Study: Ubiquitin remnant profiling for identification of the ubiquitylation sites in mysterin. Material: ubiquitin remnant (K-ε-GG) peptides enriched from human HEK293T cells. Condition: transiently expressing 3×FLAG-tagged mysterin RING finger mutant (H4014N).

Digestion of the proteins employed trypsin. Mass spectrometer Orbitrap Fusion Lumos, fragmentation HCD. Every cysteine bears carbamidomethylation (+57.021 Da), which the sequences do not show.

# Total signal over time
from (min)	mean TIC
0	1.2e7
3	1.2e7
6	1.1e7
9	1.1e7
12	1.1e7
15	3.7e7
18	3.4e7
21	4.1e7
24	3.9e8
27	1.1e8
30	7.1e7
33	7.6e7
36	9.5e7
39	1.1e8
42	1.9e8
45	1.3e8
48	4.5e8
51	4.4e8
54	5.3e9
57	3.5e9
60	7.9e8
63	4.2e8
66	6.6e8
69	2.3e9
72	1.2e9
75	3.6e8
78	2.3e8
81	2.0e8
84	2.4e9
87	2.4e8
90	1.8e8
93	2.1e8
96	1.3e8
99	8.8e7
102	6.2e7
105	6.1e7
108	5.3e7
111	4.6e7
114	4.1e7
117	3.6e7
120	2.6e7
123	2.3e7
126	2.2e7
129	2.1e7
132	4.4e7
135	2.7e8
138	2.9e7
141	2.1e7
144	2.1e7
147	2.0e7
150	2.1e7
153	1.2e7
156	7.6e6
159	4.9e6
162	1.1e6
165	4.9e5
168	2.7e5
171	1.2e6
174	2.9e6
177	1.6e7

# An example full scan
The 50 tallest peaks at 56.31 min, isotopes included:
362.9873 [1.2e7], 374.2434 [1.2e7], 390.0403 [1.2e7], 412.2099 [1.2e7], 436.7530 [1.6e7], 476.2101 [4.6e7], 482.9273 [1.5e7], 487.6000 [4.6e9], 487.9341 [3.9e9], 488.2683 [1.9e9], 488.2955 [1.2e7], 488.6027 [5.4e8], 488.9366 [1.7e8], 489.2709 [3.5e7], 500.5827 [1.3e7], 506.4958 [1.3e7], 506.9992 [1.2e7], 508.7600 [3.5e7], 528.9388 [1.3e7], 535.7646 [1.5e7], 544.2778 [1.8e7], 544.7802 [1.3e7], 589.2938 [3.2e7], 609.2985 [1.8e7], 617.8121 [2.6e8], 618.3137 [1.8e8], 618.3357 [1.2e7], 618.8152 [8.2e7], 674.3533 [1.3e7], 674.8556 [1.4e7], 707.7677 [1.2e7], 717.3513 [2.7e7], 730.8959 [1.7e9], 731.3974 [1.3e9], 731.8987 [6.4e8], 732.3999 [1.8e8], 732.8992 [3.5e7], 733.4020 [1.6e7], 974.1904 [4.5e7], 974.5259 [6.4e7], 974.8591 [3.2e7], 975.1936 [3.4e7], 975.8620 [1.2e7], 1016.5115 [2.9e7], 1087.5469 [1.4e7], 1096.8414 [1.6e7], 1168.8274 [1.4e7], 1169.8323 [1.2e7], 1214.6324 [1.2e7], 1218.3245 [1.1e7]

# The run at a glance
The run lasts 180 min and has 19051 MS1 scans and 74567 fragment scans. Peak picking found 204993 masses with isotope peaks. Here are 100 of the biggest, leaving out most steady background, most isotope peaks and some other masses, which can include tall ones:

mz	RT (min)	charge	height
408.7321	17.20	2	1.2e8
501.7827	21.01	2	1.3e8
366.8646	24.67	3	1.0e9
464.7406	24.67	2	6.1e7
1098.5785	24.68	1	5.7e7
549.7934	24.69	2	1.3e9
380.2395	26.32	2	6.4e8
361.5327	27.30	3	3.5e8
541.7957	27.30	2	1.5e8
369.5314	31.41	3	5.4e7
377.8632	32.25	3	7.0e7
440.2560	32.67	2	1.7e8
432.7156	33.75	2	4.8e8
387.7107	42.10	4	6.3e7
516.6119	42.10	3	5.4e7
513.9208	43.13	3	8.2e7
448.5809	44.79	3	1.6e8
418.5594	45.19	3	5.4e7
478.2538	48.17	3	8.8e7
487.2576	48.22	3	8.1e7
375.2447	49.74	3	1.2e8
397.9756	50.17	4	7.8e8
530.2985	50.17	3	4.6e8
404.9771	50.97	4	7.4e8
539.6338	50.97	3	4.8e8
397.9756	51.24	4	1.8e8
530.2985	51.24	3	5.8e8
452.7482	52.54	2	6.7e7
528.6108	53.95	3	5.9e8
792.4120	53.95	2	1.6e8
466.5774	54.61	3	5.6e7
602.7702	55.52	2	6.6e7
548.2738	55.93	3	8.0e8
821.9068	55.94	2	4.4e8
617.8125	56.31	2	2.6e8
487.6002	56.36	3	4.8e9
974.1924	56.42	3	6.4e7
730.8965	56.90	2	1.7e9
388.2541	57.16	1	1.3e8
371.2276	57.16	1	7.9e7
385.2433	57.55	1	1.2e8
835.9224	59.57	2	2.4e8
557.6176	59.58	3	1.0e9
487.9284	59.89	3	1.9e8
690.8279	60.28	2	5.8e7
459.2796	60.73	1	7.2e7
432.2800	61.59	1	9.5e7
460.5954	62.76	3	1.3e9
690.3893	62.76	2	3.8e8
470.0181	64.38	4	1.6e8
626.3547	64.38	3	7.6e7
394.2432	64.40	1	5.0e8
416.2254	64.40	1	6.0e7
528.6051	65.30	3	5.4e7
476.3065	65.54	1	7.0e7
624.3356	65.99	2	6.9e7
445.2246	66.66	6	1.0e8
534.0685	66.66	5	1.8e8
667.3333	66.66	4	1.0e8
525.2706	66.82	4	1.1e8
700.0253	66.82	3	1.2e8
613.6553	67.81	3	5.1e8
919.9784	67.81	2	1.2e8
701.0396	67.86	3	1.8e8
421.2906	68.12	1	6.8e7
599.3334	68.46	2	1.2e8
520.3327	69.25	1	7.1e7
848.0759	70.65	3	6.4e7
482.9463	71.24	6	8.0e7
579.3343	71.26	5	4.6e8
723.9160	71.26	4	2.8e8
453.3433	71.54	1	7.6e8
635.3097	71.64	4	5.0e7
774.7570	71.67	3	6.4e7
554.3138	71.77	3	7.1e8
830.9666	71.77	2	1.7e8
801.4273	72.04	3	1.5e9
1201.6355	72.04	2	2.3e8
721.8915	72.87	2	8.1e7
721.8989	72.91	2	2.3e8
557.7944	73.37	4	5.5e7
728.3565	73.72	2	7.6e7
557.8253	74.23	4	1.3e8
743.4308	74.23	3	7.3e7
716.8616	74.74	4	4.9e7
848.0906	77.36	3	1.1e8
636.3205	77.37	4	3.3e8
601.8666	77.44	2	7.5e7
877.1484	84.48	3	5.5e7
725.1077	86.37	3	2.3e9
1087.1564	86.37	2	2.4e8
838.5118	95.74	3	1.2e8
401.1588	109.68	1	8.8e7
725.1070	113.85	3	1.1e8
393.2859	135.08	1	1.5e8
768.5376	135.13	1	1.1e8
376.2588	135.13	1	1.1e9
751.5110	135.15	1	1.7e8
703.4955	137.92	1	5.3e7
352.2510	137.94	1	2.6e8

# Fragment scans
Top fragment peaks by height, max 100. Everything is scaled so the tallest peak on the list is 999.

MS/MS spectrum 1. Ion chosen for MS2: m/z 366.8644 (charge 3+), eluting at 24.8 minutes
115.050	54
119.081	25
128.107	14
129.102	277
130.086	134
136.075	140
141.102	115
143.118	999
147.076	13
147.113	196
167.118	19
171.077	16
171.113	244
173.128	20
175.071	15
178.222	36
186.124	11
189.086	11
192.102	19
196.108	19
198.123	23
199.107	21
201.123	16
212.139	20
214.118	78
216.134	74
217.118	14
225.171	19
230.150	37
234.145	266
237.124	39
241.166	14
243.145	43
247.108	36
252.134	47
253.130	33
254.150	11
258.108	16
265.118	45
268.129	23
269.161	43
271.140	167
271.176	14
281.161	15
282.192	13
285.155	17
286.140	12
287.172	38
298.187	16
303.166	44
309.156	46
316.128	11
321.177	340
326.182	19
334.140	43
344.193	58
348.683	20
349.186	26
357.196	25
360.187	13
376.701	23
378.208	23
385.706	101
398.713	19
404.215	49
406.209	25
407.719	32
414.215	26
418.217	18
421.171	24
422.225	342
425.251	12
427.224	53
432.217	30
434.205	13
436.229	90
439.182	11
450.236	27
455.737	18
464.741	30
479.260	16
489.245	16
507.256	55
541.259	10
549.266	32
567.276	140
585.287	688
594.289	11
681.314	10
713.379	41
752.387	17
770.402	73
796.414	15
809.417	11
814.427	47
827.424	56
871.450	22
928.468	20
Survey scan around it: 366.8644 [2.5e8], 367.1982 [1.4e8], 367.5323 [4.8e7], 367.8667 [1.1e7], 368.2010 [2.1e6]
Sequences that fit:
1. AVTK(gg)YTSSK (confidence 99%)
Fragment matches: 129.10: y1-H2O, 130.09: y1-NH3, 136.08: immonium Y, 143.12: a2, 147.08: int. SS-CO, 147.11: y1, 171.08: int. TS-H2O, 171.11: b2, 173.13: int. VT-CO, 175.07: int. SS, 189.09: int. TS, 201.12: int. VT, 216.13: y2-H2O, 217.12: y2-NH3, 234.15: y2, 237.12: int. YT-CO, 247.11: int. YT-H2O, 254.15: b3-H2O, 265.12: int. YT, 303.17: y3-H2O, 321.18: y3, 326.18: int. TK(gg)-H2O, 344.19: int. TK(gg), 404.22: y4-H2O, 406.21: int. K(gg)Y, 414.22: y6(2+), 422.23: y4, 439.18: int. YTSS, 455.74: y7-H2O(2+), 464.74: y7(2+), 489.25: int. TK(gg)Y-H2O, 507.26: int. TK(gg)Y, 567.28: y5-H2O, 585.29: y5, 594.29: int. K(gg)YTS, 809.42: y6-H2O, 827.42: y6, 928.47: y7

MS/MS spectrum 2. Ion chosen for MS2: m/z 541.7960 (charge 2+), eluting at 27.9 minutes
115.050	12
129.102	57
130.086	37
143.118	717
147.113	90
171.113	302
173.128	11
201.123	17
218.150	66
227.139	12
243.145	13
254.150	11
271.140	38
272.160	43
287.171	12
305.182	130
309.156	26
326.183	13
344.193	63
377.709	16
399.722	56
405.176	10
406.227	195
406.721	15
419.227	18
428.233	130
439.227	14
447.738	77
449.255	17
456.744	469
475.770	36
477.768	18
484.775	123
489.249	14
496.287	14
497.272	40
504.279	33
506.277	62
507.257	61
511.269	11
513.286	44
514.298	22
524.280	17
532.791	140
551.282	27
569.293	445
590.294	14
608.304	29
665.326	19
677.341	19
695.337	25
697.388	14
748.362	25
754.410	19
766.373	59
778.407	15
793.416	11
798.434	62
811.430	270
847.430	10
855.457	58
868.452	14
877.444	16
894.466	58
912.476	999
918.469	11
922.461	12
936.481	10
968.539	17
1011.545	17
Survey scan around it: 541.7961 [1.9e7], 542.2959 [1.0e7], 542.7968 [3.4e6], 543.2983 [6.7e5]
Sequences that fit:
1. AVTK(gg)YTSAK (confidence 99%)
Fragment matches: 129.10: y1-H2O, 130.09: y1-NH3, 143.12: a2, 147.11: y1, 171.11: b2, 201.12: y2-NH3, 218.15: y2, 254.15: b3-H2O, 272.16: b3, 287.17: y3-H2O, 305.18: y3, 326.18: int. TK(gg)-H2O, 344.19: int. TK(gg), 406.23: y4, 447.74: y7-H2O(2+), 456.74: y7(2+), 489.25: int. TK(gg)Y-H2O, 496.29: b4-H2O, 497.27: b4-NH3, 506.28: y8(2+), 507.26: int. TK(gg)Y, 514.30: b4, 532.79: parent-H2O(2+), 551.28: y5-H2O, 569.29: y5, 608.30: int. TK(gg)YT, 778.41: b6, 793.42: y6-H2O, 811.43: y6, 847.43: b7-H2O, 894.47: y7-H2O, 912.48: y7, 918.47: b8-H2O, 936.48: b8, 1011.55: y8

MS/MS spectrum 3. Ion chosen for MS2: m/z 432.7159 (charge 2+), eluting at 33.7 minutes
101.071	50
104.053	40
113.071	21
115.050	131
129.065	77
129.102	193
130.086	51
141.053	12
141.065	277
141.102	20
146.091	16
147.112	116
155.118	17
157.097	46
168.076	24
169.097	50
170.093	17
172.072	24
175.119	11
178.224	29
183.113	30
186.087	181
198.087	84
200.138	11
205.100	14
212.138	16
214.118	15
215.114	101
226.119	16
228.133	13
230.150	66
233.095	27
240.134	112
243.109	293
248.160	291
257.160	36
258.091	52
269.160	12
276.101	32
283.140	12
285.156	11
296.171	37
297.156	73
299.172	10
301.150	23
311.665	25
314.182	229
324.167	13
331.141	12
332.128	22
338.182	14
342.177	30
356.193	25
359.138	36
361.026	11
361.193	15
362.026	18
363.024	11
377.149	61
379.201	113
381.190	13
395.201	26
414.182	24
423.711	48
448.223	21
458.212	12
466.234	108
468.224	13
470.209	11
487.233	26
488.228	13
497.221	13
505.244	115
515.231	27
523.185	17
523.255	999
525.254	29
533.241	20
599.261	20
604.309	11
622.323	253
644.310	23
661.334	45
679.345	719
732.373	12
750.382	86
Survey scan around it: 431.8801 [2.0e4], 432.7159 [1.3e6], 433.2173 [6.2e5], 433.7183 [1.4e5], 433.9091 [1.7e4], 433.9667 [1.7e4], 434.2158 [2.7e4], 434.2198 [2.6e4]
Sequences that fit:
1. GGAGVGSMTK (confidence 99%)
Fragment matches: 101.07: int. GA-CO, 104.05: immonium M, 115.05: b2, 129.07: int. GA, 129.10: y1-H2O, 130.09: y1-NH3, 147.11: y1, 157.10: int. GV, 168.08: b3-H2O, 186.09: b3, 205.10: int. MT-CO, 214.12: int. GVG, 215.11: a4, 228.13: int. AGV, 230.15: y2-H2O, 233.10: int. MT, 243.11: b4, 248.16: y2, 258.09: int. GSM-H2O, 276.10: int. GSM, 285.16: int. GAGV, 301.15: int. GVGS, 311.67: y6(2+), 314.18: a5, 324.17: b5-H2O, 342.18: b5, 361.19: y3-H2O, 377.15: int. GSMT, 379.20: y3, 381.19: b6-H2O, 395.20: y9-H2O(2+), 423.71: parent-H2O(2+), 448.22: y4-H2O, 466.23: y4, 468.22: b7-H2O, 505.24: y5-H2O, 523.26: y5, 599.26: b8-H2O, 604.31: y6-H2O, 622.32: y6, 661.33: y7-H2O, 679.35: y7, 732.37: y8-H2O, 750.38: y8

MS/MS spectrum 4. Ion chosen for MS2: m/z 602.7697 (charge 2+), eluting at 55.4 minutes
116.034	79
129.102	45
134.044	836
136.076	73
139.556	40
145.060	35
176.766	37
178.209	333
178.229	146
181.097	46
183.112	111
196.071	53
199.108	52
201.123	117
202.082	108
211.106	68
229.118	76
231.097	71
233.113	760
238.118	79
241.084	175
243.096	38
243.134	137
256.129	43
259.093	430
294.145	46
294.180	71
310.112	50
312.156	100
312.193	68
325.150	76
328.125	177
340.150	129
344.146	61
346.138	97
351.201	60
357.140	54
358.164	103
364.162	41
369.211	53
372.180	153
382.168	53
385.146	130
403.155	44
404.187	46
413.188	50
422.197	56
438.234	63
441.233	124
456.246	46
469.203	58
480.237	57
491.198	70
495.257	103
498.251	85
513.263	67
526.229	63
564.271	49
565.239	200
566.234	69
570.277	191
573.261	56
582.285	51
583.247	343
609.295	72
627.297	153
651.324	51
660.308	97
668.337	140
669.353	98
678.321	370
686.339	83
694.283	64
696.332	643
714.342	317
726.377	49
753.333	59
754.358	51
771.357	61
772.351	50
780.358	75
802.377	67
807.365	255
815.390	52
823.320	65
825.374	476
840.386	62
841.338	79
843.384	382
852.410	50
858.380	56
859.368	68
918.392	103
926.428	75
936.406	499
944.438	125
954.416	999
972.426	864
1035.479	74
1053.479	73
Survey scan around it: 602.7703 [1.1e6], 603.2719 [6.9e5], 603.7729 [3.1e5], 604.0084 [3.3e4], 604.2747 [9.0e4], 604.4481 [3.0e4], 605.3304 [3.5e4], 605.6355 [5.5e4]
Sequences that fit:
1. GGSGSGPTIEEVD (confidence 99%)
Fragment matches: 116.03: y1-H2O, 134.04: y1, 145.06: int. GS, 181.10: int. PT-H2O, 199.11: int. PT, 201.12: int. EV-CO, 202.08: b3, 211.11: int. EV-H2O, 229.12: int. EV, 231.10: int. EE-CO, 233.11: y2, 238.12: int. GPT-H2O, 241.08: int. EE-H2O, 243.13: int. IE, 256.13: int. GPT, 259.09: int. EE, 294.18: int. PTI-H2O, 312.19: int. PTI, 328.13: b5-H2O, 344.15: y3-H2O, 346.14: b5, 369.21: int. GPTI, 385.15: b6-H2O, 403.16: b6, 441.23: int. PTIE, 491.20: y4, 570.28: int. PTIEE, 583.25: b8-H2O, 696.33: b9-H2O, 714.34: b9, 802.38: y7, 815.39: a10, 825.37: b10-H2O, 843.38: b10, 954.42: b11-H2O, 972.43: b11, 1053.48: b12-H2O

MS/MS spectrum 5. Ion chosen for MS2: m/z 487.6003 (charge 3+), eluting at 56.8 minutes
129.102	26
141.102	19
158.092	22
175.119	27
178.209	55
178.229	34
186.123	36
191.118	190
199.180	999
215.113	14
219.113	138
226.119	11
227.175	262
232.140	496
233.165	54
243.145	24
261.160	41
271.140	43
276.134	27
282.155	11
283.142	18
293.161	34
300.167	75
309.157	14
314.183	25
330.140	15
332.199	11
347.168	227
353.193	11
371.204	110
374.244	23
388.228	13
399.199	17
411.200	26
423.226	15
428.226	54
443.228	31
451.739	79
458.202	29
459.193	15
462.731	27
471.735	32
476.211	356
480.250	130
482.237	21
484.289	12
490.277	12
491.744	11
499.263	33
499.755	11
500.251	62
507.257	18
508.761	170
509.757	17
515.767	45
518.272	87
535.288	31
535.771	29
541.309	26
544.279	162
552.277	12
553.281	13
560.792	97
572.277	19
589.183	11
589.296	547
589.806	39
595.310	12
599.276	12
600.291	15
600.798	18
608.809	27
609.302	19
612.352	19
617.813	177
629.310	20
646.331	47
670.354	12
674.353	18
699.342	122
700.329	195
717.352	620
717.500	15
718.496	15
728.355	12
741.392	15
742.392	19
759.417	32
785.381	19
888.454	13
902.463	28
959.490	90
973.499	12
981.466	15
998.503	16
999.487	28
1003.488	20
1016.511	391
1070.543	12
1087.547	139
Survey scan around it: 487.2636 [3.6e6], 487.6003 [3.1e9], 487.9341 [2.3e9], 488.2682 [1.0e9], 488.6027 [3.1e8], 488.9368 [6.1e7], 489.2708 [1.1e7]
Sequences that fit:
1. LIFAGK(gg)QLEDGR (confidence 99%)
Fragment matches: 158.09: y1-NH3, 175.12: y1, 191.12: int. FA-CO, 199.18: a2, 215.11: y2-NH3, 219.11: int. FA, 227.18: b2, 232.14: y2, 233.17: int. IF-CO, 261.16: int. IF, 276.13: int. FAG, 300.17: int. GK(gg), 330.14: y3-NH3, 332.20: int. IFA, 347.17: y3, 371.20: int. K(gg)Q, 374.24: b3, 428.23: int. GK(gg)Q, 458.20: y4-H2O, 471.74: y7-NH3(2+), 476.21: y4, 480.25: y7(2+), 484.29: b5-H2O, 499.26: int. AGK(gg)Q, 499.76: y8-H2O(2+), 500.25: y8-NH3(2+), 508.76: y8(2+), 518.27: int. FAGK(gg), 535.77: y9-NH3(2+), 541.31: int. GK(gg)QL, 544.28: y9(2+), 589.30: y5, 608.81: y10-H2O(2+), 609.30: y10-NH3(2+), 617.81: y10(2+), 674.35: y11(2+), 699.34: y6-H2O, 700.33: y6-NH3, 717.35: y6, 959.49: y7, 998.50: y8-H2O, 999.49: y8-NH3, 1016.51: y8, 1087.55: y9

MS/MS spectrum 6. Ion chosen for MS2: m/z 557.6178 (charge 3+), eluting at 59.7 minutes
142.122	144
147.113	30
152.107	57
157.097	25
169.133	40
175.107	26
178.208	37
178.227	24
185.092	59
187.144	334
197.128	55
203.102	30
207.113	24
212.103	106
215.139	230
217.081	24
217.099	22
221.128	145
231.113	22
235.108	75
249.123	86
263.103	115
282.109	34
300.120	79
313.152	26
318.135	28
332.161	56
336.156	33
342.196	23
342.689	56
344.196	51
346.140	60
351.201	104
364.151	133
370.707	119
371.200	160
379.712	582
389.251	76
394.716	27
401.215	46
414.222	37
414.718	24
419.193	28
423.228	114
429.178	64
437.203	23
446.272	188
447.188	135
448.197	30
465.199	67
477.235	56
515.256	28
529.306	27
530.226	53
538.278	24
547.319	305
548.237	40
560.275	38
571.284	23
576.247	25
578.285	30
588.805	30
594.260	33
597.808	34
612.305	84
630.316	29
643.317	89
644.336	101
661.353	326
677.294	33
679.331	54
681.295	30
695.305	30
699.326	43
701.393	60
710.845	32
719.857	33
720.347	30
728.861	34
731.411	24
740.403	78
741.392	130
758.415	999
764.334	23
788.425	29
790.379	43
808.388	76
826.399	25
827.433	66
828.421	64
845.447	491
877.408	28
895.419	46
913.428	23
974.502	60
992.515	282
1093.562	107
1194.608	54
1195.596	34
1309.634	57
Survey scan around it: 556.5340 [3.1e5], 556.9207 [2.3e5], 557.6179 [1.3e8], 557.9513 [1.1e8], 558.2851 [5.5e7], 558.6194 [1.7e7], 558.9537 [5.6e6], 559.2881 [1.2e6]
Sequences that fit:
1. LTFDTTFSPNTGK(gg)K (confidence 99%)
Fragment matches: 147.11: y1, 157.10: int. SP-CO, 175.11: int. TT-CO, 185.09: int. SP, 187.14: a2, 197.13: b2-H2O, 203.10: int. TT, 207.11: int. FS-CO, 212.10: int. PN, 215.14: b2, 217.08: int. DT, 217.10: int. FS-H2O, 221.13: int. TF-CO, 231.11: int. TF-H2O, 235.11: int. FS, 249.12: int. TF, 263.10: int. FD, 313.15: int. PNT, 332.16: int. FSP, 336.16: int. TFS, 344.20: b3-H2O, 346.14: int. TFD-H2O, 364.15: int. TFD, 370.71: y6-H2O(2+), 371.20: y6-NH3(2+), 379.71: y6(2+), 389.25: y2, 401.22: int. TGK(gg), 414.22: y7-H2O(2+), 414.72: y7-NH3(2+), 423.23: y7(2+), 437.20: int. TTFS, 446.27: y3, 465.20: int. TFDT, 477.24: b4, 515.26: int. NTGK(gg), 529.31: y4-H2O, 538.28: y9-H2O(2+), 547.32: y4, 560.28: b5-H2O, 578.29: b5, 588.81: y10-H2O(2+), 597.81: y10(2+), 612.31: int. PNTGK(gg), 644.34: y5-NH3, 661.35: y5, 679.33: b6, 719.86: y12-H2O(2+), 720.35: y12-NH3(2+), 728.86: y12(2+), 740.40: y6-H2O, 741.39: y6-NH3, 758.42: y6, 808.39: b7-H2O, 826.40: b7, 827.43: y7-H2O, 828.42: y7-NH3, 845.45: y7, 895.42: b8-H2O, 913.43: b8, 974.50: y8-H2O, 992.52: y8, 1093.56: y9, 1194.61: y10, 1309.63: y11

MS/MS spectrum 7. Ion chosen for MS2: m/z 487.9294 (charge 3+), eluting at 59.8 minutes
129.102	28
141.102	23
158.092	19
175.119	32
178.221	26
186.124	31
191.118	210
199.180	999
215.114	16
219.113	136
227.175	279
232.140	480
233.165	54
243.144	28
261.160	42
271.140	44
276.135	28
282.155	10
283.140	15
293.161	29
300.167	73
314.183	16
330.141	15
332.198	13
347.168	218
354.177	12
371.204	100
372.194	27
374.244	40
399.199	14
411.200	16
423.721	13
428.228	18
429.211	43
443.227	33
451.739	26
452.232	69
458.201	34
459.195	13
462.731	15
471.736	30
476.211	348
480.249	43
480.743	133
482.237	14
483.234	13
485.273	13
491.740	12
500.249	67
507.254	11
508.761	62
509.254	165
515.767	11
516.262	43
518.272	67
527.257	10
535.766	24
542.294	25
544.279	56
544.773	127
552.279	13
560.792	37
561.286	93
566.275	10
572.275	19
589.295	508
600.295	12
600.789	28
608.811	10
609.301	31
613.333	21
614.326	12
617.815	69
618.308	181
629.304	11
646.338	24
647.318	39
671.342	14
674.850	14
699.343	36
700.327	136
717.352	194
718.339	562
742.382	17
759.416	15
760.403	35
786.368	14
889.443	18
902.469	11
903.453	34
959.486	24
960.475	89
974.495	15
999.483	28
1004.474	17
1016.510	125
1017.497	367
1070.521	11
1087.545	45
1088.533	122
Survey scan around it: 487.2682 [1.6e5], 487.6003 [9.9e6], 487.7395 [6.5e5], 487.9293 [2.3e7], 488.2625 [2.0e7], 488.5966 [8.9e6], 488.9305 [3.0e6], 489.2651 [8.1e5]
Sequences that fit:
1. NM(ox)LLTLEQEAKR (confidence 40%)
Fragment matches: 158.09: y1-NH3, 175.12: y1, 243.14: y4-H2O(2+), 372.19: y6-NH3(2+), 374.24: y3, 572.28: b5-NH3, 589.30: b5, 613.33: y5-H2O, 614.33: y5-NH3, 742.38: y6-H2O, 760.40: y6, 959.49: b8, 1070.52: b9-H2O, 1088.53: b9

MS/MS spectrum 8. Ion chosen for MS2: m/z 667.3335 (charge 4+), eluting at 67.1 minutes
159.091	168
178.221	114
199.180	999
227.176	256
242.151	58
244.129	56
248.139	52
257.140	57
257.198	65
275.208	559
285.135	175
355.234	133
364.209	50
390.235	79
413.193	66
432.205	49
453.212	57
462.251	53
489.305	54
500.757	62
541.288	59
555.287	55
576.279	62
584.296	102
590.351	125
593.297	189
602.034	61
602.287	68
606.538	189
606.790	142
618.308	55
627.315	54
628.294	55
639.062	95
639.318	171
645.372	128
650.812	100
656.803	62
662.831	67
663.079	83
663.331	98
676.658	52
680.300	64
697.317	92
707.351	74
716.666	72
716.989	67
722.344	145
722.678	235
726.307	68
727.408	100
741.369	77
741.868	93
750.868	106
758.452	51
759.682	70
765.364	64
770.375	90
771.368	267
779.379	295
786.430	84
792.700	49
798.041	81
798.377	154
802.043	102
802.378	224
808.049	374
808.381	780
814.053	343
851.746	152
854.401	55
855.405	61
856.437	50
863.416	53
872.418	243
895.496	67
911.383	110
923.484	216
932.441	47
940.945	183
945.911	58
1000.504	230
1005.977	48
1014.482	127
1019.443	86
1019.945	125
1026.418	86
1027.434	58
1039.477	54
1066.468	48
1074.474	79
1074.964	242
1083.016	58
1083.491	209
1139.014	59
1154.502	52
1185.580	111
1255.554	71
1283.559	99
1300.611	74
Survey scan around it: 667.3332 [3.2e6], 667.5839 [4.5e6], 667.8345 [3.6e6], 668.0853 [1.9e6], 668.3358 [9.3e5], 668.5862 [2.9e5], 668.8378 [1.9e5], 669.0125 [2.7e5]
Sequences that fit:
1. LIQFHFHWGSLDGQGSEHTVDKK (confidence 99%)
Fragment matches: 159.09: immonium W, 199.18: a2, 227.18: b2, 242.15: int. IQ, 244.13: int. DK, 257.14: int. FH-CO, 257.20: y2-H2O, 275.21: y2, 285.14: int. FH, 355.23: b3, 364.21: y6(2+), 390.24: y3, 413.19: int. QFH, 432.21: int. FHF, 453.21: int. HTVD, 462.25: b7(2+), 489.31: y4, 500.76: y9(2+), 555.29: b8(2+), 584.30: y11-H2O(2+), 590.35: y5, 593.30: y11(2+), 618.31: b10-H2O(2+), 627.32: b10(2+), 639.06: y22(4+), 639.32: y22(4+) 13C, 650.81: y12(2+), 662.83: parent-H2O(4+), 663.08: parent-NH3(4+), 663.33: parent-NH3(4+) 13C, 676.66: y18(3+), 707.35: y13(2+), 722.34: y19(3+), 722.68: y19(3+) 13C, 727.41: y6, 741.37: b12(2+), 741.87: y14-H2O(2+), 750.87: y14(2+), 770.38: y15-H2O(2+), 771.37: y20(3+), 779.38: y15(2+), 786.43: b6, 798.04: b21(3+), 798.38: b21(3+) 13C, 814.05: y21(3+), 851.75: y22(3+), 863.42: y16-H2O(2+), 872.42: y16(2+), 895.50: a7, 923.48: b7, 932.44: y17-NH3(2+), 940.95: y17(2+), 1000.50: y9, 1005.98: y18-NH3(2+), 1014.48: y18(2+), 1083.02: y19(2+), 1185.58: y11, 1300.61: y12

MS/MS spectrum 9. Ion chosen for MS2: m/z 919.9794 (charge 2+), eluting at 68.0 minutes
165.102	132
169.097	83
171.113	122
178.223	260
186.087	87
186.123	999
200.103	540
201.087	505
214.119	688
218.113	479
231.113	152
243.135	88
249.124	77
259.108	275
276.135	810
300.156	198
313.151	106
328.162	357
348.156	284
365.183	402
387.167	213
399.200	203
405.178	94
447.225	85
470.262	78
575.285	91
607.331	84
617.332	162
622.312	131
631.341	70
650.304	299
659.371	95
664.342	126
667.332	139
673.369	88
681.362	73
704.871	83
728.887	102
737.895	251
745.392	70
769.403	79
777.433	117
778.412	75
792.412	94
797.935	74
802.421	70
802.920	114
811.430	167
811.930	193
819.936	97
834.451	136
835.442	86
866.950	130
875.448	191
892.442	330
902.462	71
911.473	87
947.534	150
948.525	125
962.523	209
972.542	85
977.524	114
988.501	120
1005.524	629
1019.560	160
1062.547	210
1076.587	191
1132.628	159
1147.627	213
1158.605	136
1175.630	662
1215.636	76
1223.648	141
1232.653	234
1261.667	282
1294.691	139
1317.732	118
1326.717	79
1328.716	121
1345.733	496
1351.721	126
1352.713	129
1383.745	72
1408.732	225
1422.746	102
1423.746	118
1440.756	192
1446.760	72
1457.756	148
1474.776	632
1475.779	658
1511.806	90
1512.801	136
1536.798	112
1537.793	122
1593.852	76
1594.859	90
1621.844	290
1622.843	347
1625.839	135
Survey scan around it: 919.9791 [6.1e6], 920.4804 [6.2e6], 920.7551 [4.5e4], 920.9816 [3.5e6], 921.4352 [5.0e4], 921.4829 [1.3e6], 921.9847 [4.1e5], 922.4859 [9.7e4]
Sequences that fit:
1. NVNAGGHK(gg)LGLGLEFQA (confidence 99%)
Fragment matches: 171.11: int. LG, 186.09: int. NA, 186.12: a2, 200.10: y2-H2O, 201.09: y2-NH3, 214.12: b2, 218.11: y2, 243.14: int. LE, 276.14: int. FQ, 300.16: int. GLE, 328.16: b3, 348.16: y3-NH3, 365.18: y3, 387.17: int. EFQ-H2O, 399.20: b4, 405.18: int. EFQ, 447.23: int. GLEF, 650.30: b7, 664.34: y6, 673.37: b13(2+), 728.89: b14-H2O(2+), 737.90: b14(2+), 802.42: b15-H2O(2+), 802.92: b15-NH3(2+), 811.43: b15(2+), 811.93: b15(2+) 13C, 834.45: y8, 866.95: b16-NH3(2+), 875.45: b16(2+), 892.44: b8, 911.47: parent-NH3(2+), 947.53: y9, 977.52: a9, 988.50: b9-NH3, 1005.52: b9, 1062.55: b10, 1158.61: b11-NH3, 1175.63: b11, 1215.64: b12-NH3, 1232.65: b12, 1326.72: y11, 1328.72: b13-NH3, 1345.73: b13, 1383.75: y12, 1422.75: y13-H2O, 1423.75: y13-NH3, 1440.76: y13, 1457.76: b14-NH3, 1474.78: b14, 1475.78: b14 13C, 1511.81: y14, 1512.80: y14 13C, 1593.85: a15, 1594.86: a15 13C, 1621.84: b15, 1622.84: b15 13C, 1625.84: y15

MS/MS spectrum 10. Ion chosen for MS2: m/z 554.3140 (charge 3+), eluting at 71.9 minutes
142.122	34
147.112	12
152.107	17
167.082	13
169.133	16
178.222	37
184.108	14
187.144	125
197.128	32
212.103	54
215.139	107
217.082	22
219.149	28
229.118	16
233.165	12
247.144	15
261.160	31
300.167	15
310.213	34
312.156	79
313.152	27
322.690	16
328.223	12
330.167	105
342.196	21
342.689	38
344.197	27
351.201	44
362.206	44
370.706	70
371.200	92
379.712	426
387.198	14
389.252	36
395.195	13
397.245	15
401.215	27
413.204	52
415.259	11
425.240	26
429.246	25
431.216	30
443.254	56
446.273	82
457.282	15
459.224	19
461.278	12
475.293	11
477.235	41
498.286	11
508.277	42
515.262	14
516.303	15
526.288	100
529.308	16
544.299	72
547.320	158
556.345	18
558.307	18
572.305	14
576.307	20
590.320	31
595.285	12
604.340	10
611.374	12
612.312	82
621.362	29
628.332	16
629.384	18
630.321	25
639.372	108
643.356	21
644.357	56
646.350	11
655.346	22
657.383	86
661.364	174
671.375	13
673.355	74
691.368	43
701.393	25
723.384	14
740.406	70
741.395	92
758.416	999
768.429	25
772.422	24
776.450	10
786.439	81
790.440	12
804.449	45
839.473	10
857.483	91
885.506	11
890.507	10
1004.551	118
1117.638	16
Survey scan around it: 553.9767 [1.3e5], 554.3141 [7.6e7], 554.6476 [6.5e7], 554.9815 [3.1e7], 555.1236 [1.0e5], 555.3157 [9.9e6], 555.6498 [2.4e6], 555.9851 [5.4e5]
Sequences that fit:
1. LTLDTIFVPNTGK(gg)K (confidence 99%)
Fragment matches: 147.11: y1, 184.11: int. PN-CO, 187.14: a2, 197.13: b2-H2O, 212.10: int. PN, 215.14: b2, 217.08: int. DT, 219.15: int. FV-CO, 229.12: int. LD, 233.17: int. IF-CO, 247.14: int. FV, 261.16: int. IF, 300.17: int. GK(gg), 310.21: b3-H2O, 312.16: int. TLD-H2O, 313.15: int. PNT, 328.22: b3, 330.17: int. TLD, 344.20: int. FVP, 362.21: int. TIF, 370.71: y6-H2O(2+), 371.20: y6-NH3(2+), 379.71: y6(2+), 389.25: y2, 401.22: int. TGK(gg), 415.26: a4, 425.24: b4-H2O, 429.25: y7(2+), 431.22: int. TLDT, 443.25: b4, 446.27: y3, 457.28: int. IFVP, 461.28: int. TIFV, 477.24: int. DTIF, 515.26: int. NTGK(gg), 516.30: a5, 526.29: b5-H2O, 529.31: y4-H2O, 544.30: b5, 547.32: y4, 612.31: int. PNTGK(gg), 629.38: a6, 639.37: b6-H2O, 643.36: y5-H2O, 657.38: b6, 661.36: y5, 740.41: y6-H2O, 741.40: y6-NH3, 758.42: y6, 786.44: b7-H2O, 804.45: b7, 839.47: y7-H2O, 857.48: y7, 885.51: b8-H2O, 1004.55: y8, 1117.64: y9

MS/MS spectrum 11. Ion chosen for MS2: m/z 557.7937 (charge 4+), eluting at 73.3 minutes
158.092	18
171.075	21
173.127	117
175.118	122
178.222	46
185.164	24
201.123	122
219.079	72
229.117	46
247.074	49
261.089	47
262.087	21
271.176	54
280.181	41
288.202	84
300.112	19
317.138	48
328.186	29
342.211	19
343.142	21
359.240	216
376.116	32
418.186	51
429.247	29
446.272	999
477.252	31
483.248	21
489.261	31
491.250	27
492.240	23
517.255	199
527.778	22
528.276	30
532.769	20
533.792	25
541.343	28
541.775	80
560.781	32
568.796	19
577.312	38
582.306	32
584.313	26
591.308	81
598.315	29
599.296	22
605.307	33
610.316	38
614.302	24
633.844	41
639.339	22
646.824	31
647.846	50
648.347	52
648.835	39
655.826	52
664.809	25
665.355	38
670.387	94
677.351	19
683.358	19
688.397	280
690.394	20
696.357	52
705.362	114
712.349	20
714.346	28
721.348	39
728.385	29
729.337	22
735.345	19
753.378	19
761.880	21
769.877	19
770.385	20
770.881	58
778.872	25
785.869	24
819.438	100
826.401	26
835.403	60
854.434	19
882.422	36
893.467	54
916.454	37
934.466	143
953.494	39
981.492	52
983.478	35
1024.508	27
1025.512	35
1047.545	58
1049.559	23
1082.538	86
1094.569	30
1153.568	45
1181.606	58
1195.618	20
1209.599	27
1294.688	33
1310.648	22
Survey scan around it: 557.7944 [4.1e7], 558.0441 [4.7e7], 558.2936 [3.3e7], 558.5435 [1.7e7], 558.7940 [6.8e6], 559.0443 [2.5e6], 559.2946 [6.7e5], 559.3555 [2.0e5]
Sequences that fit:
1. VTCRPPK(gg)EVIDMELSALR (confidence 99%)
Fragment matches: 158.09: y1-NH3, 173.13: a2, 175.12: y1, 201.12: b2, 219.08: int. DM-CO, 229.12: int. EV, 247.07: int. DM, 261.09: int. ME, 262.09: int. TC, 271.18: y2-NH3, 280.18: y5(2+), 288.20: y2, 317.14: int. CR, 328.19: int. VID, 342.21: y3-NH3, 343.14: b3-H2O, 359.24: y3, 376.12: int. DME, 418.19: int. TCR, 429.25: y4-NH3, 446.27: y4, 477.25: b7(2+), 489.26: a4, 517.26: b4, 532.77: b8-H2O(2+), 541.34: y5-H2O, 541.78: b8(2+), 582.31: b9-H2O(2+), 591.31: b9(2+), 614.30: b5, 639.34: b10-NH3(2+), 647.85: b10(2+), 648.35: b10(2+) 13C, 665.36: int. PPK(gg)EV, 670.39: y6-H2O, 688.40: y6, 696.36: b11-H2O(2+), 705.36: b11(2+), 761.88: b12-H2O(2+), 770.88: b12(2+), 819.44: y7, 826.40: b13-H2O(2+), 835.40: b13(2+), 916.45: y8-H2O, 934.47: y8, 953.49: b7, 1047.55: y9, 1082.54: b8, 1181.61: b9, 1294.69: b10

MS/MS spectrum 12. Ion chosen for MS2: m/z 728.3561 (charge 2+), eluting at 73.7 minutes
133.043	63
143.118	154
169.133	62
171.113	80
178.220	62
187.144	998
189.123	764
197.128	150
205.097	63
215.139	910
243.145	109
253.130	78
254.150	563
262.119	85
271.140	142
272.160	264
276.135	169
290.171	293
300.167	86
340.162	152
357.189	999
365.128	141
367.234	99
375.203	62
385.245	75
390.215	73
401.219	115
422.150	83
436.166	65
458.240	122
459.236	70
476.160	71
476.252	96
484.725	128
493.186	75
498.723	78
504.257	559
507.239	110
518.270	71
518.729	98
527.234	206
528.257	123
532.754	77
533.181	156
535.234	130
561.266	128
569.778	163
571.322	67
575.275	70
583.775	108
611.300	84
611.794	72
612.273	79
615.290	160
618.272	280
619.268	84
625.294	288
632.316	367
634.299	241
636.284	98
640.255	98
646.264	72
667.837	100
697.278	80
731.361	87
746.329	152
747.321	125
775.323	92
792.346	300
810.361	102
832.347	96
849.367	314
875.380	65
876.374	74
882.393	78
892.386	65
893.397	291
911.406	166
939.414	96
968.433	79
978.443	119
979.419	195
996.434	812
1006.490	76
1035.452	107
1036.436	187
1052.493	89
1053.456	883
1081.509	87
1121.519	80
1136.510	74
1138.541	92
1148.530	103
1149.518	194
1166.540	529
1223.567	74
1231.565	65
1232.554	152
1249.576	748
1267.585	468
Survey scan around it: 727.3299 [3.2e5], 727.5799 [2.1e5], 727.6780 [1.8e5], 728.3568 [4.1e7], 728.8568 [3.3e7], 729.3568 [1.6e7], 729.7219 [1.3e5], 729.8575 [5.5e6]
Sequences that fit:
1. NK(gg)FQCGFGLTIG (confidence 99%)
Fragment matches: 133.04: immonium C(cam), 171.11: y2-H2O, 187.14: int. LT-CO, 189.12: y2, 197.13: int. LT-H2O, 205.10: int. GF, 215.14: int. LT, 262.12: int. GFG, 272.16: y3-H2O, 276.14: int. FQ, 290.17: y3, 340.16: b2-NH3, 357.19: b2, 365.13: int. CGF, 375.20: int. GFGL, 385.25: y4-H2O, 390.22: int. K(gg)F, 422.15: int. CGFG, 436.17: int. FQC, 493.19: int. FQCG, 498.72: b7(2+), 504.26: b3, 518.27: int. K(gg)FQ, 527.23: b8(2+), 583.78: b9(2+), 615.29: b4-NH3, 625.29: b10-H2O(2+), 632.32: b4, 634.30: b10(2+), 775.32: b5-NH3, 792.35: b5, 832.35: b6-NH3, 849.37: b6, 979.42: b7-NH3, 996.43: b7, 1035.45: b8-H2O, 1036.44: b8-NH3, 1053.46: b8, 1081.51: y10-H2O, 1138.54: a9, 1148.53: b9-H2O, 1149.52: b9-NH3, 1166.54: b9, 1249.58: b10-H2O, 1267.59: b10

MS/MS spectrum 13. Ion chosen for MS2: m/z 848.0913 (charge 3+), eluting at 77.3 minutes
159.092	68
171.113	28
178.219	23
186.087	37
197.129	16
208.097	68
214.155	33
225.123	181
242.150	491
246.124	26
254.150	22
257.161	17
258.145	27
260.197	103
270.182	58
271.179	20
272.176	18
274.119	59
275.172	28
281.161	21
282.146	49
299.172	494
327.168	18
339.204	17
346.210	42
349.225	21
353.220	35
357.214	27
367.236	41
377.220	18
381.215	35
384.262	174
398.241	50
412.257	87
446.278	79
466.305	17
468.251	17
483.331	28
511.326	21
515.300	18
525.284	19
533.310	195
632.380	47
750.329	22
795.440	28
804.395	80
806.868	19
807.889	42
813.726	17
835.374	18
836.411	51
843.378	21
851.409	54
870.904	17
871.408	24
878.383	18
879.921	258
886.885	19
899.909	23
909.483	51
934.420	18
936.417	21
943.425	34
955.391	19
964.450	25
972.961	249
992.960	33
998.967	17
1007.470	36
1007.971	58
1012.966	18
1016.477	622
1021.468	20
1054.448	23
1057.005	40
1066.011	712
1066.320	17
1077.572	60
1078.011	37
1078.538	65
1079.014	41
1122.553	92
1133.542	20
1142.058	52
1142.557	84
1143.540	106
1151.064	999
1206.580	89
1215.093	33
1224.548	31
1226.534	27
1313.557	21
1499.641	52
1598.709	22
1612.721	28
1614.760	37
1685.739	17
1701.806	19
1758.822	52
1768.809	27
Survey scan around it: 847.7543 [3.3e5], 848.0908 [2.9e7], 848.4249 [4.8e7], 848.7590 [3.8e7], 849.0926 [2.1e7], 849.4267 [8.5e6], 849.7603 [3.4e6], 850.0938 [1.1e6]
Sequences that fit:
1. QLGCPFSFAMFRFGQAVTRHGK (confidence 35%)
2. LQGCPFSFAMFRFGQAVTRHGK (confidence 25%)
The order of two neighbouring residues is in doubt.
Fragment matches (best match): 214.16: a2, 225.12: b2-NH3, 242.15: b2, 271.18: a3, 281.16: b3-H2O, 282.15: b3-NH3, 299.17: b3, 964.45: b17-NH3(2+), 972.96: b17(2+), 1122.55: y19(2+), 1142.06: y20-H2O(2+), 1142.56: y20-NH3(2+), 1151.06: y20(2+)

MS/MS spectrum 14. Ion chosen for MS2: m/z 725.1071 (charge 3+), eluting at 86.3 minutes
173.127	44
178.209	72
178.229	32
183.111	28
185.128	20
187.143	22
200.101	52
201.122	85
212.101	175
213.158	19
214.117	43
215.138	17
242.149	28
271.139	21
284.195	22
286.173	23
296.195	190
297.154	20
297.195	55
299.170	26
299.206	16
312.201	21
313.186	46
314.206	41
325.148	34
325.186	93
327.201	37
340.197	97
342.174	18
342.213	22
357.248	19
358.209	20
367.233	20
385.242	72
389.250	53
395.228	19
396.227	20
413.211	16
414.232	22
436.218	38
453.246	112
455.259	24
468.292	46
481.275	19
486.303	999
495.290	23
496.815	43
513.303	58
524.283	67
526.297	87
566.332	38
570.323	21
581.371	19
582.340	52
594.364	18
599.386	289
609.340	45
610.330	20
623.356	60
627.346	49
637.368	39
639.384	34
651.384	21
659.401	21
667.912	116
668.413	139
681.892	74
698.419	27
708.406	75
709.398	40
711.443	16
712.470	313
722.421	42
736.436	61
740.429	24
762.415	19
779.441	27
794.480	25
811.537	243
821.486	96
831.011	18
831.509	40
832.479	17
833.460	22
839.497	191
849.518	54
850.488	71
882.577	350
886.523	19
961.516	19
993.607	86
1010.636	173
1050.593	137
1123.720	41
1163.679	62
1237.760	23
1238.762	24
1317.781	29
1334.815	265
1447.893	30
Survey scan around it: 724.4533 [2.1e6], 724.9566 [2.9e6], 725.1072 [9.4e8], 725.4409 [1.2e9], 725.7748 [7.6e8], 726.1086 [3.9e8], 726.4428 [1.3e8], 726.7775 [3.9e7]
Sequences that fit:
1. VTIAQGGVLPNIQAVLLPK(gg)K (confidence 99%)
Fragment matches: 173.13: a2, 183.11: b2-H2O, 185.13: int. IA, 187.14: int. TI-CO, 200.10: int. AQ, 201.12: b2, 212.10: int. PN, 213.16: int. VL, 214.12: int. GGV, 215.14: int. TI, 242.15: int. IQ, 284.20: int. AVL, 286.17: int. TIA, 296.20: b3-H2O, 299.17: int. QAV, 312.20: int. PK(gg)-CO, 313.19: int. IAQ, 314.21: b3, 325.19: int. LPN, 327.20: int. GGVL, 340.20: int. PK(gg), 342.17: int. QGGV, 357.25: a4, 367.23: b4-H2O, 385.24: b4, 389.25: y2, 414.23: int. TIAQ, 453.25: int. PNIQ, 468.29: y3-H2O, 486.30: y3, 495.29: b5-H2O, 513.30: b5, 524.28: int. PNIQA, 570.32: b6, 599.39: y4, 609.34: b7-H2O, 627.35: b7, 659.40: y11-NH3(2+), 667.91: y11(2+), 668.41: y11(2+) 13C, 708.41: b8-H2O, 712.47: y5, 811.54: y6, 821.49: b9-H2O, 831.01: y15(2+), 839.50: b9, 882.58: y7, 886.52: y16-NH3(2+), 993.61: y8-NH3, 1010.64: y8, 1050.59: b11, 1123.72: y9, 1163.68: b12, 1237.76: y10, 1238.76: y10 13C, 1317.78: y11-NH3, 1334.82: y11, 1447.89: y12

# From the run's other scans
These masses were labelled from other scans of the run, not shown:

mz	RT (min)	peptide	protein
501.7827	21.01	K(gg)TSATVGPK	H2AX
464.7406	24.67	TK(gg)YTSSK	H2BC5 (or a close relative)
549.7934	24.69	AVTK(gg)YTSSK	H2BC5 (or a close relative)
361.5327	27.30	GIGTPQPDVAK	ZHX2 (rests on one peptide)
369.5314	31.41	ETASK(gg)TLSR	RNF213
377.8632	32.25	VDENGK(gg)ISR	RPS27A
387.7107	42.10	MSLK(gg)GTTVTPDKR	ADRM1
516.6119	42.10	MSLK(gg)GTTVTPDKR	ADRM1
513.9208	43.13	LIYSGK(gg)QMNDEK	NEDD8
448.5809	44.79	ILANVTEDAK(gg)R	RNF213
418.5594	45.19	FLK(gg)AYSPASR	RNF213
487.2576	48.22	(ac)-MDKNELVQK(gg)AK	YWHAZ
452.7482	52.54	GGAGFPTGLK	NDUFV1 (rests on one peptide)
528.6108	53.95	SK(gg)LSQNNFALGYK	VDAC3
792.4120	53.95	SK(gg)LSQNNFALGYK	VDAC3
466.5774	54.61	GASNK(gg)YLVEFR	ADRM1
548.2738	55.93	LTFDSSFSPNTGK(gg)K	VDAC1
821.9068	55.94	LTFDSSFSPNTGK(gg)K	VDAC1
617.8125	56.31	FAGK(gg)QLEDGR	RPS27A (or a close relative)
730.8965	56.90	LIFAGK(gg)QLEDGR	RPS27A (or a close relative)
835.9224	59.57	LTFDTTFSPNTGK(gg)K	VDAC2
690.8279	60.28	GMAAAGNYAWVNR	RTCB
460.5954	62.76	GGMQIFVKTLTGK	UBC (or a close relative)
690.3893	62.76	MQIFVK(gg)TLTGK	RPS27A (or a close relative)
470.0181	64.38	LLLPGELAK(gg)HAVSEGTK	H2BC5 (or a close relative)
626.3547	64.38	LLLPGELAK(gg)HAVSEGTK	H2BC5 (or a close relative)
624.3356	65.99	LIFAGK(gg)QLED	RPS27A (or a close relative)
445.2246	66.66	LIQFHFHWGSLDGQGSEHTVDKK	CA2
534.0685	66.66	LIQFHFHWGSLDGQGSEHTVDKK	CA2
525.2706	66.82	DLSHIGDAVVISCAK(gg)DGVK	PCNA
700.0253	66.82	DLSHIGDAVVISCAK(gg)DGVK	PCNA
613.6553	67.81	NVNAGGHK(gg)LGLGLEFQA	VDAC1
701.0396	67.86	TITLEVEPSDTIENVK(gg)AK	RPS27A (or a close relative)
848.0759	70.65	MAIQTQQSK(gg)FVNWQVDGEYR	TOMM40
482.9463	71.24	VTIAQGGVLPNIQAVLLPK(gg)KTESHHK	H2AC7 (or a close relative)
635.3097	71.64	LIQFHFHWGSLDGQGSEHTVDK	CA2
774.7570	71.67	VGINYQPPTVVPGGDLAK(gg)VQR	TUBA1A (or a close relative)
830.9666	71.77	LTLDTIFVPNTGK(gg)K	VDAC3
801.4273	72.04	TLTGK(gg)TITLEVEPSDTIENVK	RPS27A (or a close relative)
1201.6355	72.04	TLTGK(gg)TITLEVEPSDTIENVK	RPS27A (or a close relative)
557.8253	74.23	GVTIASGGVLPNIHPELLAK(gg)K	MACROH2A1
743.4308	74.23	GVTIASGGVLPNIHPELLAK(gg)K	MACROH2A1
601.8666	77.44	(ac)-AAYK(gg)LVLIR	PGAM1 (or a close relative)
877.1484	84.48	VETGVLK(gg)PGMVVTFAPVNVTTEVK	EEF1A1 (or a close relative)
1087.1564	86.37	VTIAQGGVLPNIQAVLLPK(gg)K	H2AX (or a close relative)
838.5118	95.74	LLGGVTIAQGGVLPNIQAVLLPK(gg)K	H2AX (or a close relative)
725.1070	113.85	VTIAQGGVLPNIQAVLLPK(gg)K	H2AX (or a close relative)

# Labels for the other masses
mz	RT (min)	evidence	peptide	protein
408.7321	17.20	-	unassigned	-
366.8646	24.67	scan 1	AVTK(gg)YTSSK	H2BC5 (or a close relative)
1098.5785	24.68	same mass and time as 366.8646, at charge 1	AVTK(gg)YTSSK	H2BC5 (or a close relative)
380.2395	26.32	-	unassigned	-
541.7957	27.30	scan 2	AVTK(gg)YTSAK	H2BC12 (or a close relative)
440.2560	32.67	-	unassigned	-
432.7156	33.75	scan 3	GGAGVGSMTK	RPS19
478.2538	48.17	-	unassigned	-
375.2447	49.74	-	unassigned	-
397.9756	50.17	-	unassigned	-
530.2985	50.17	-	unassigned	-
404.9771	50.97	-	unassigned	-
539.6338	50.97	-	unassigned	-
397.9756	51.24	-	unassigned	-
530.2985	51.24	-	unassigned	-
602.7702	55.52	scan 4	GGSGSGPTIEEVD	HSPA1A
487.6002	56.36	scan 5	LIFAGK(gg)QLEDGR	RPS27A (or a close relative)
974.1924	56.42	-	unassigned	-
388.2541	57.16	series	likely a PEG-type polymer or detergent, in a series with steps of C2H4O	-
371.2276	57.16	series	likely a PEG-type polymer or detergent, in a series with steps of C2H4O	-
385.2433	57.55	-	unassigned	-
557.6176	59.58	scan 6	LTFDTTFSPNTGK(gg)K	VDAC2
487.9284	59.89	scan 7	NM(ox)LLTLEQEAKR (only a guess)	MRPL47, if the peptide is right
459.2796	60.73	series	likely a PEG-type polymer or detergent, in a series with steps of C2H4O	-
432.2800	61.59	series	likely a PEG-type polymer or detergent, in a series with steps of C2H4O	-
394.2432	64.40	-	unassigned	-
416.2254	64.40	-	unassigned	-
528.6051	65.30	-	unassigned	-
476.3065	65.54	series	likely a PEG-type polymer or detergent, in a series with steps of C2H4O	-
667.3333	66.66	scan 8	LIQFHFHWGSLDGQGSEHTVDKK	CA2
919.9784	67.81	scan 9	NVNAGGHK(gg)LGLGLEFQA	VDAC1
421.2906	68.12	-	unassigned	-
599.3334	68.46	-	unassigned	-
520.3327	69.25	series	likely a PEG-type polymer or detergent, in a series with steps of C2H4O	-
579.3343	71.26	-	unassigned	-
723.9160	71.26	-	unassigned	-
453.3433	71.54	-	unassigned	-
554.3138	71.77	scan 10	LTLDTIFVPNTGK(gg)K	VDAC3
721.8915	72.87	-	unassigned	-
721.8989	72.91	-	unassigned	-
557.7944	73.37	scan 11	VTCRPPK(gg)EVIDMELSALR	RNF213
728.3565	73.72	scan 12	NK(gg)FQCGFGLTIG	TOMM40
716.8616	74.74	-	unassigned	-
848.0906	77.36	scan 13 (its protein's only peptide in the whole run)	QLGCPFSFAMFRFGQAVTRHGK (only a guess)	CD163L1, if the peptide is right (rests on one peptide)
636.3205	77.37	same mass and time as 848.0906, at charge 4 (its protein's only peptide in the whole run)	QLGCPFSFAMFRFGQAVTRHGK (only a guess)	CD163L1, if the peptide is right (rests on one peptide)
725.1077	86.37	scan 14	VTIAQGGVLPNIQAVLLPK(gg)K	H2AX (or a close relative)
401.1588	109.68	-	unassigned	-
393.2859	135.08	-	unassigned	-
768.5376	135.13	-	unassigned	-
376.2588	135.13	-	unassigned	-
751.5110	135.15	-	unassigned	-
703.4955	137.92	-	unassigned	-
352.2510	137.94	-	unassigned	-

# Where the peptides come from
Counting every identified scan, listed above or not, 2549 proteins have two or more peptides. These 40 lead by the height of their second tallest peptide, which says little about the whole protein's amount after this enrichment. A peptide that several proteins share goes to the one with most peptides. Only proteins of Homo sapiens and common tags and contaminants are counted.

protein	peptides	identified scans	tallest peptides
Ubiquitin-ribosomal protein eS31 fusion protein (RPS27A, P62979)	49	649	4.8e9 1.5e9 1.5e9
Non-selective voltage-gated ion channel VDAC3 (VDAC3, Q9Y277)	15	227	7.1e8 5.9e8 4.8e7
Non-selective voltage-gated ion channel VDAC1 (VDAC1, P21796)	32	218	8.0e8 5.1e8 6.1e7
Histone H2B type 1-D (H2BC5, P58876)	19	58	1.3e9 1.6e8 8.1e7
Histone H2AX (H2AX, P16104)	24	119	2.3e9 1.3e8 1.3e8
Heat shock 70 kDa protein 1A (HSPA1A, P0DMV8)	49	108	6.6e7 6.5e7 3.9e7
Mitochondrial import receptor subunit TOM40 homolog (TOMM40, O96008)	18	57	7.6e7 6.4e7 5.4e7
Proteasomal ubiquitin receptor ADRM1 (ADRM1, Q16186)	11	22	6.3e7 5.6e7 7.7e6
E3 ubiquitin-protein ligase RNF213 (RNF213, Q63HN8)	346	1063	1.6e8 5.5e7 5.4e7
Carbonic anhydrase 2 (CA2, P00918)	16	119	1.8e8 5.0e7 5.2e6
Non-selective voltage-gated ion channel VDAC2 (VDAC2, P45880)	25	178	1.0e9 4.0e7 3.3e7
Tubulin alpha-1A chain (TUBA1A, Q71U36) (or a close relative)	40	147	6.4e7 4.0e7 3.8e7
Tubulin beta chain (TUBB, P07437)	34	117	3.9e7 3.9e7 1.5e7
Ubiquitin-like protein NEDD8 (NEDD8, Q15843)	14	54	8.2e7 3.5e7 1.3e7
Elongation factor 1-alpha 1 (EEF1A1, P68104)	50	292	5.5e7 3.2e7 3.2e7
Eukaryotic initiation factor 4A-I (EIF4A1, P60842)	33	109	4.2e7 2.4e7 1.8e7
Actin, cytoplasmic 2 (ACTG1, P63261)	30	107	3.7e7 2.3e7 1.8e7
Core histone macro-H2A.1 (MACROH2A1, O75367)	19	56	1.3e8 2.3e7 1.8e7
Histone H3.2 (H3C15, Q71DI3)	11	23	2.8e7 1.8e7 6.0e6
SERPINE1 mRNA-binding protein 1 (SERBP1, Q8NC51)	3	10	2.8e7 1.8e7 1.5e5
Fatty acid synthase (FASN, P49327)	80	147	1.6e7 1.5e7 1.5e7
Small ribosomal subunit protein RACK1 (RACK1, P63244)	27	58	1.3e7 1.3e7 5.3e6
26S proteasome regulatory subunit 7 (PSMC2, P35998)	31	52	1.9e7 1.3e7 1.1e7
Small ribosomal subunit protein uS5 (RPS2, P15880)	17	35	3.3e7 1.3e7 9.6e6
14-3-3 protein epsilon (YWHAE, P62258)	19	31	1.4e7 1.3e7 5.6e6
26S proteasome non-ATPase regulatory subunit 10 (PSMD10, O75832)	10	27	1.8e7 1.2e7 3.9e6
Poly [ADP-ribose] polymerase 1 (PARP1, P09874)	74	132	1.1e7 1.1e7 6.9e6
Heterogeneous nuclear ribonucleoprotein U (HNRNPU, Q00839)	49	91	2.1e7 1.1e7 5.6e6
Alpha-enolase (ENO1, P06733)	46	82	2.1e7 1.1e7 9.0e6
Non-POU domain-containing octamer-binding protein (NONO, Q15233)	27	62	1.6e7 1.0e7 9.3e6
E3 ubiquitin-protein ligase RNF5 (RNF5, Q99942)	6	28	1.1e7 1.0e7 3.5e6
14-3-3 protein zeta/delta (YWHAZ, P63104)	14	24	8.1e7 1.0e7 5.8e6
Transmembrane and ubiquitin-like domain-containing protein 1 (TMUB1, Q9BVT8)	2	8	1.2e7 1.0e7
Transitional endoplasmic reticulum ATPase (VCP, P55072)	36	68	9.8e6 9.8e6 9.0e6
Heterogeneous nuclear ribonucleoproteins C1/C2 (HNRNPC, P07910)	17	25	1.7e7 9.7e6 3.7e6
E3 ubiquitin-protein ligase ARIH1 (ARIH1, Q9Y4X5)	6	19	1.1e7 9.3e6 1.3e6
Proliferating cell nuclear antigen (PCNA, P12004)	11	37	1.2e8 9.1e6 1.8e6
Glyceraldehyde-3-phosphate dehydrogenase (GAPDH, P04406)	30	78	1.1e7 9.0e6 5.6e6
Alanine--tRNA ligase, cytoplasmic (AARS1, P49588)	48	88	1.2e7 8.9e6 3.8e6
Secretory carrier-associated membrane protein 3 (SCAMP3, O14828)	6	10	9.9e6 8.9e6 2.5e6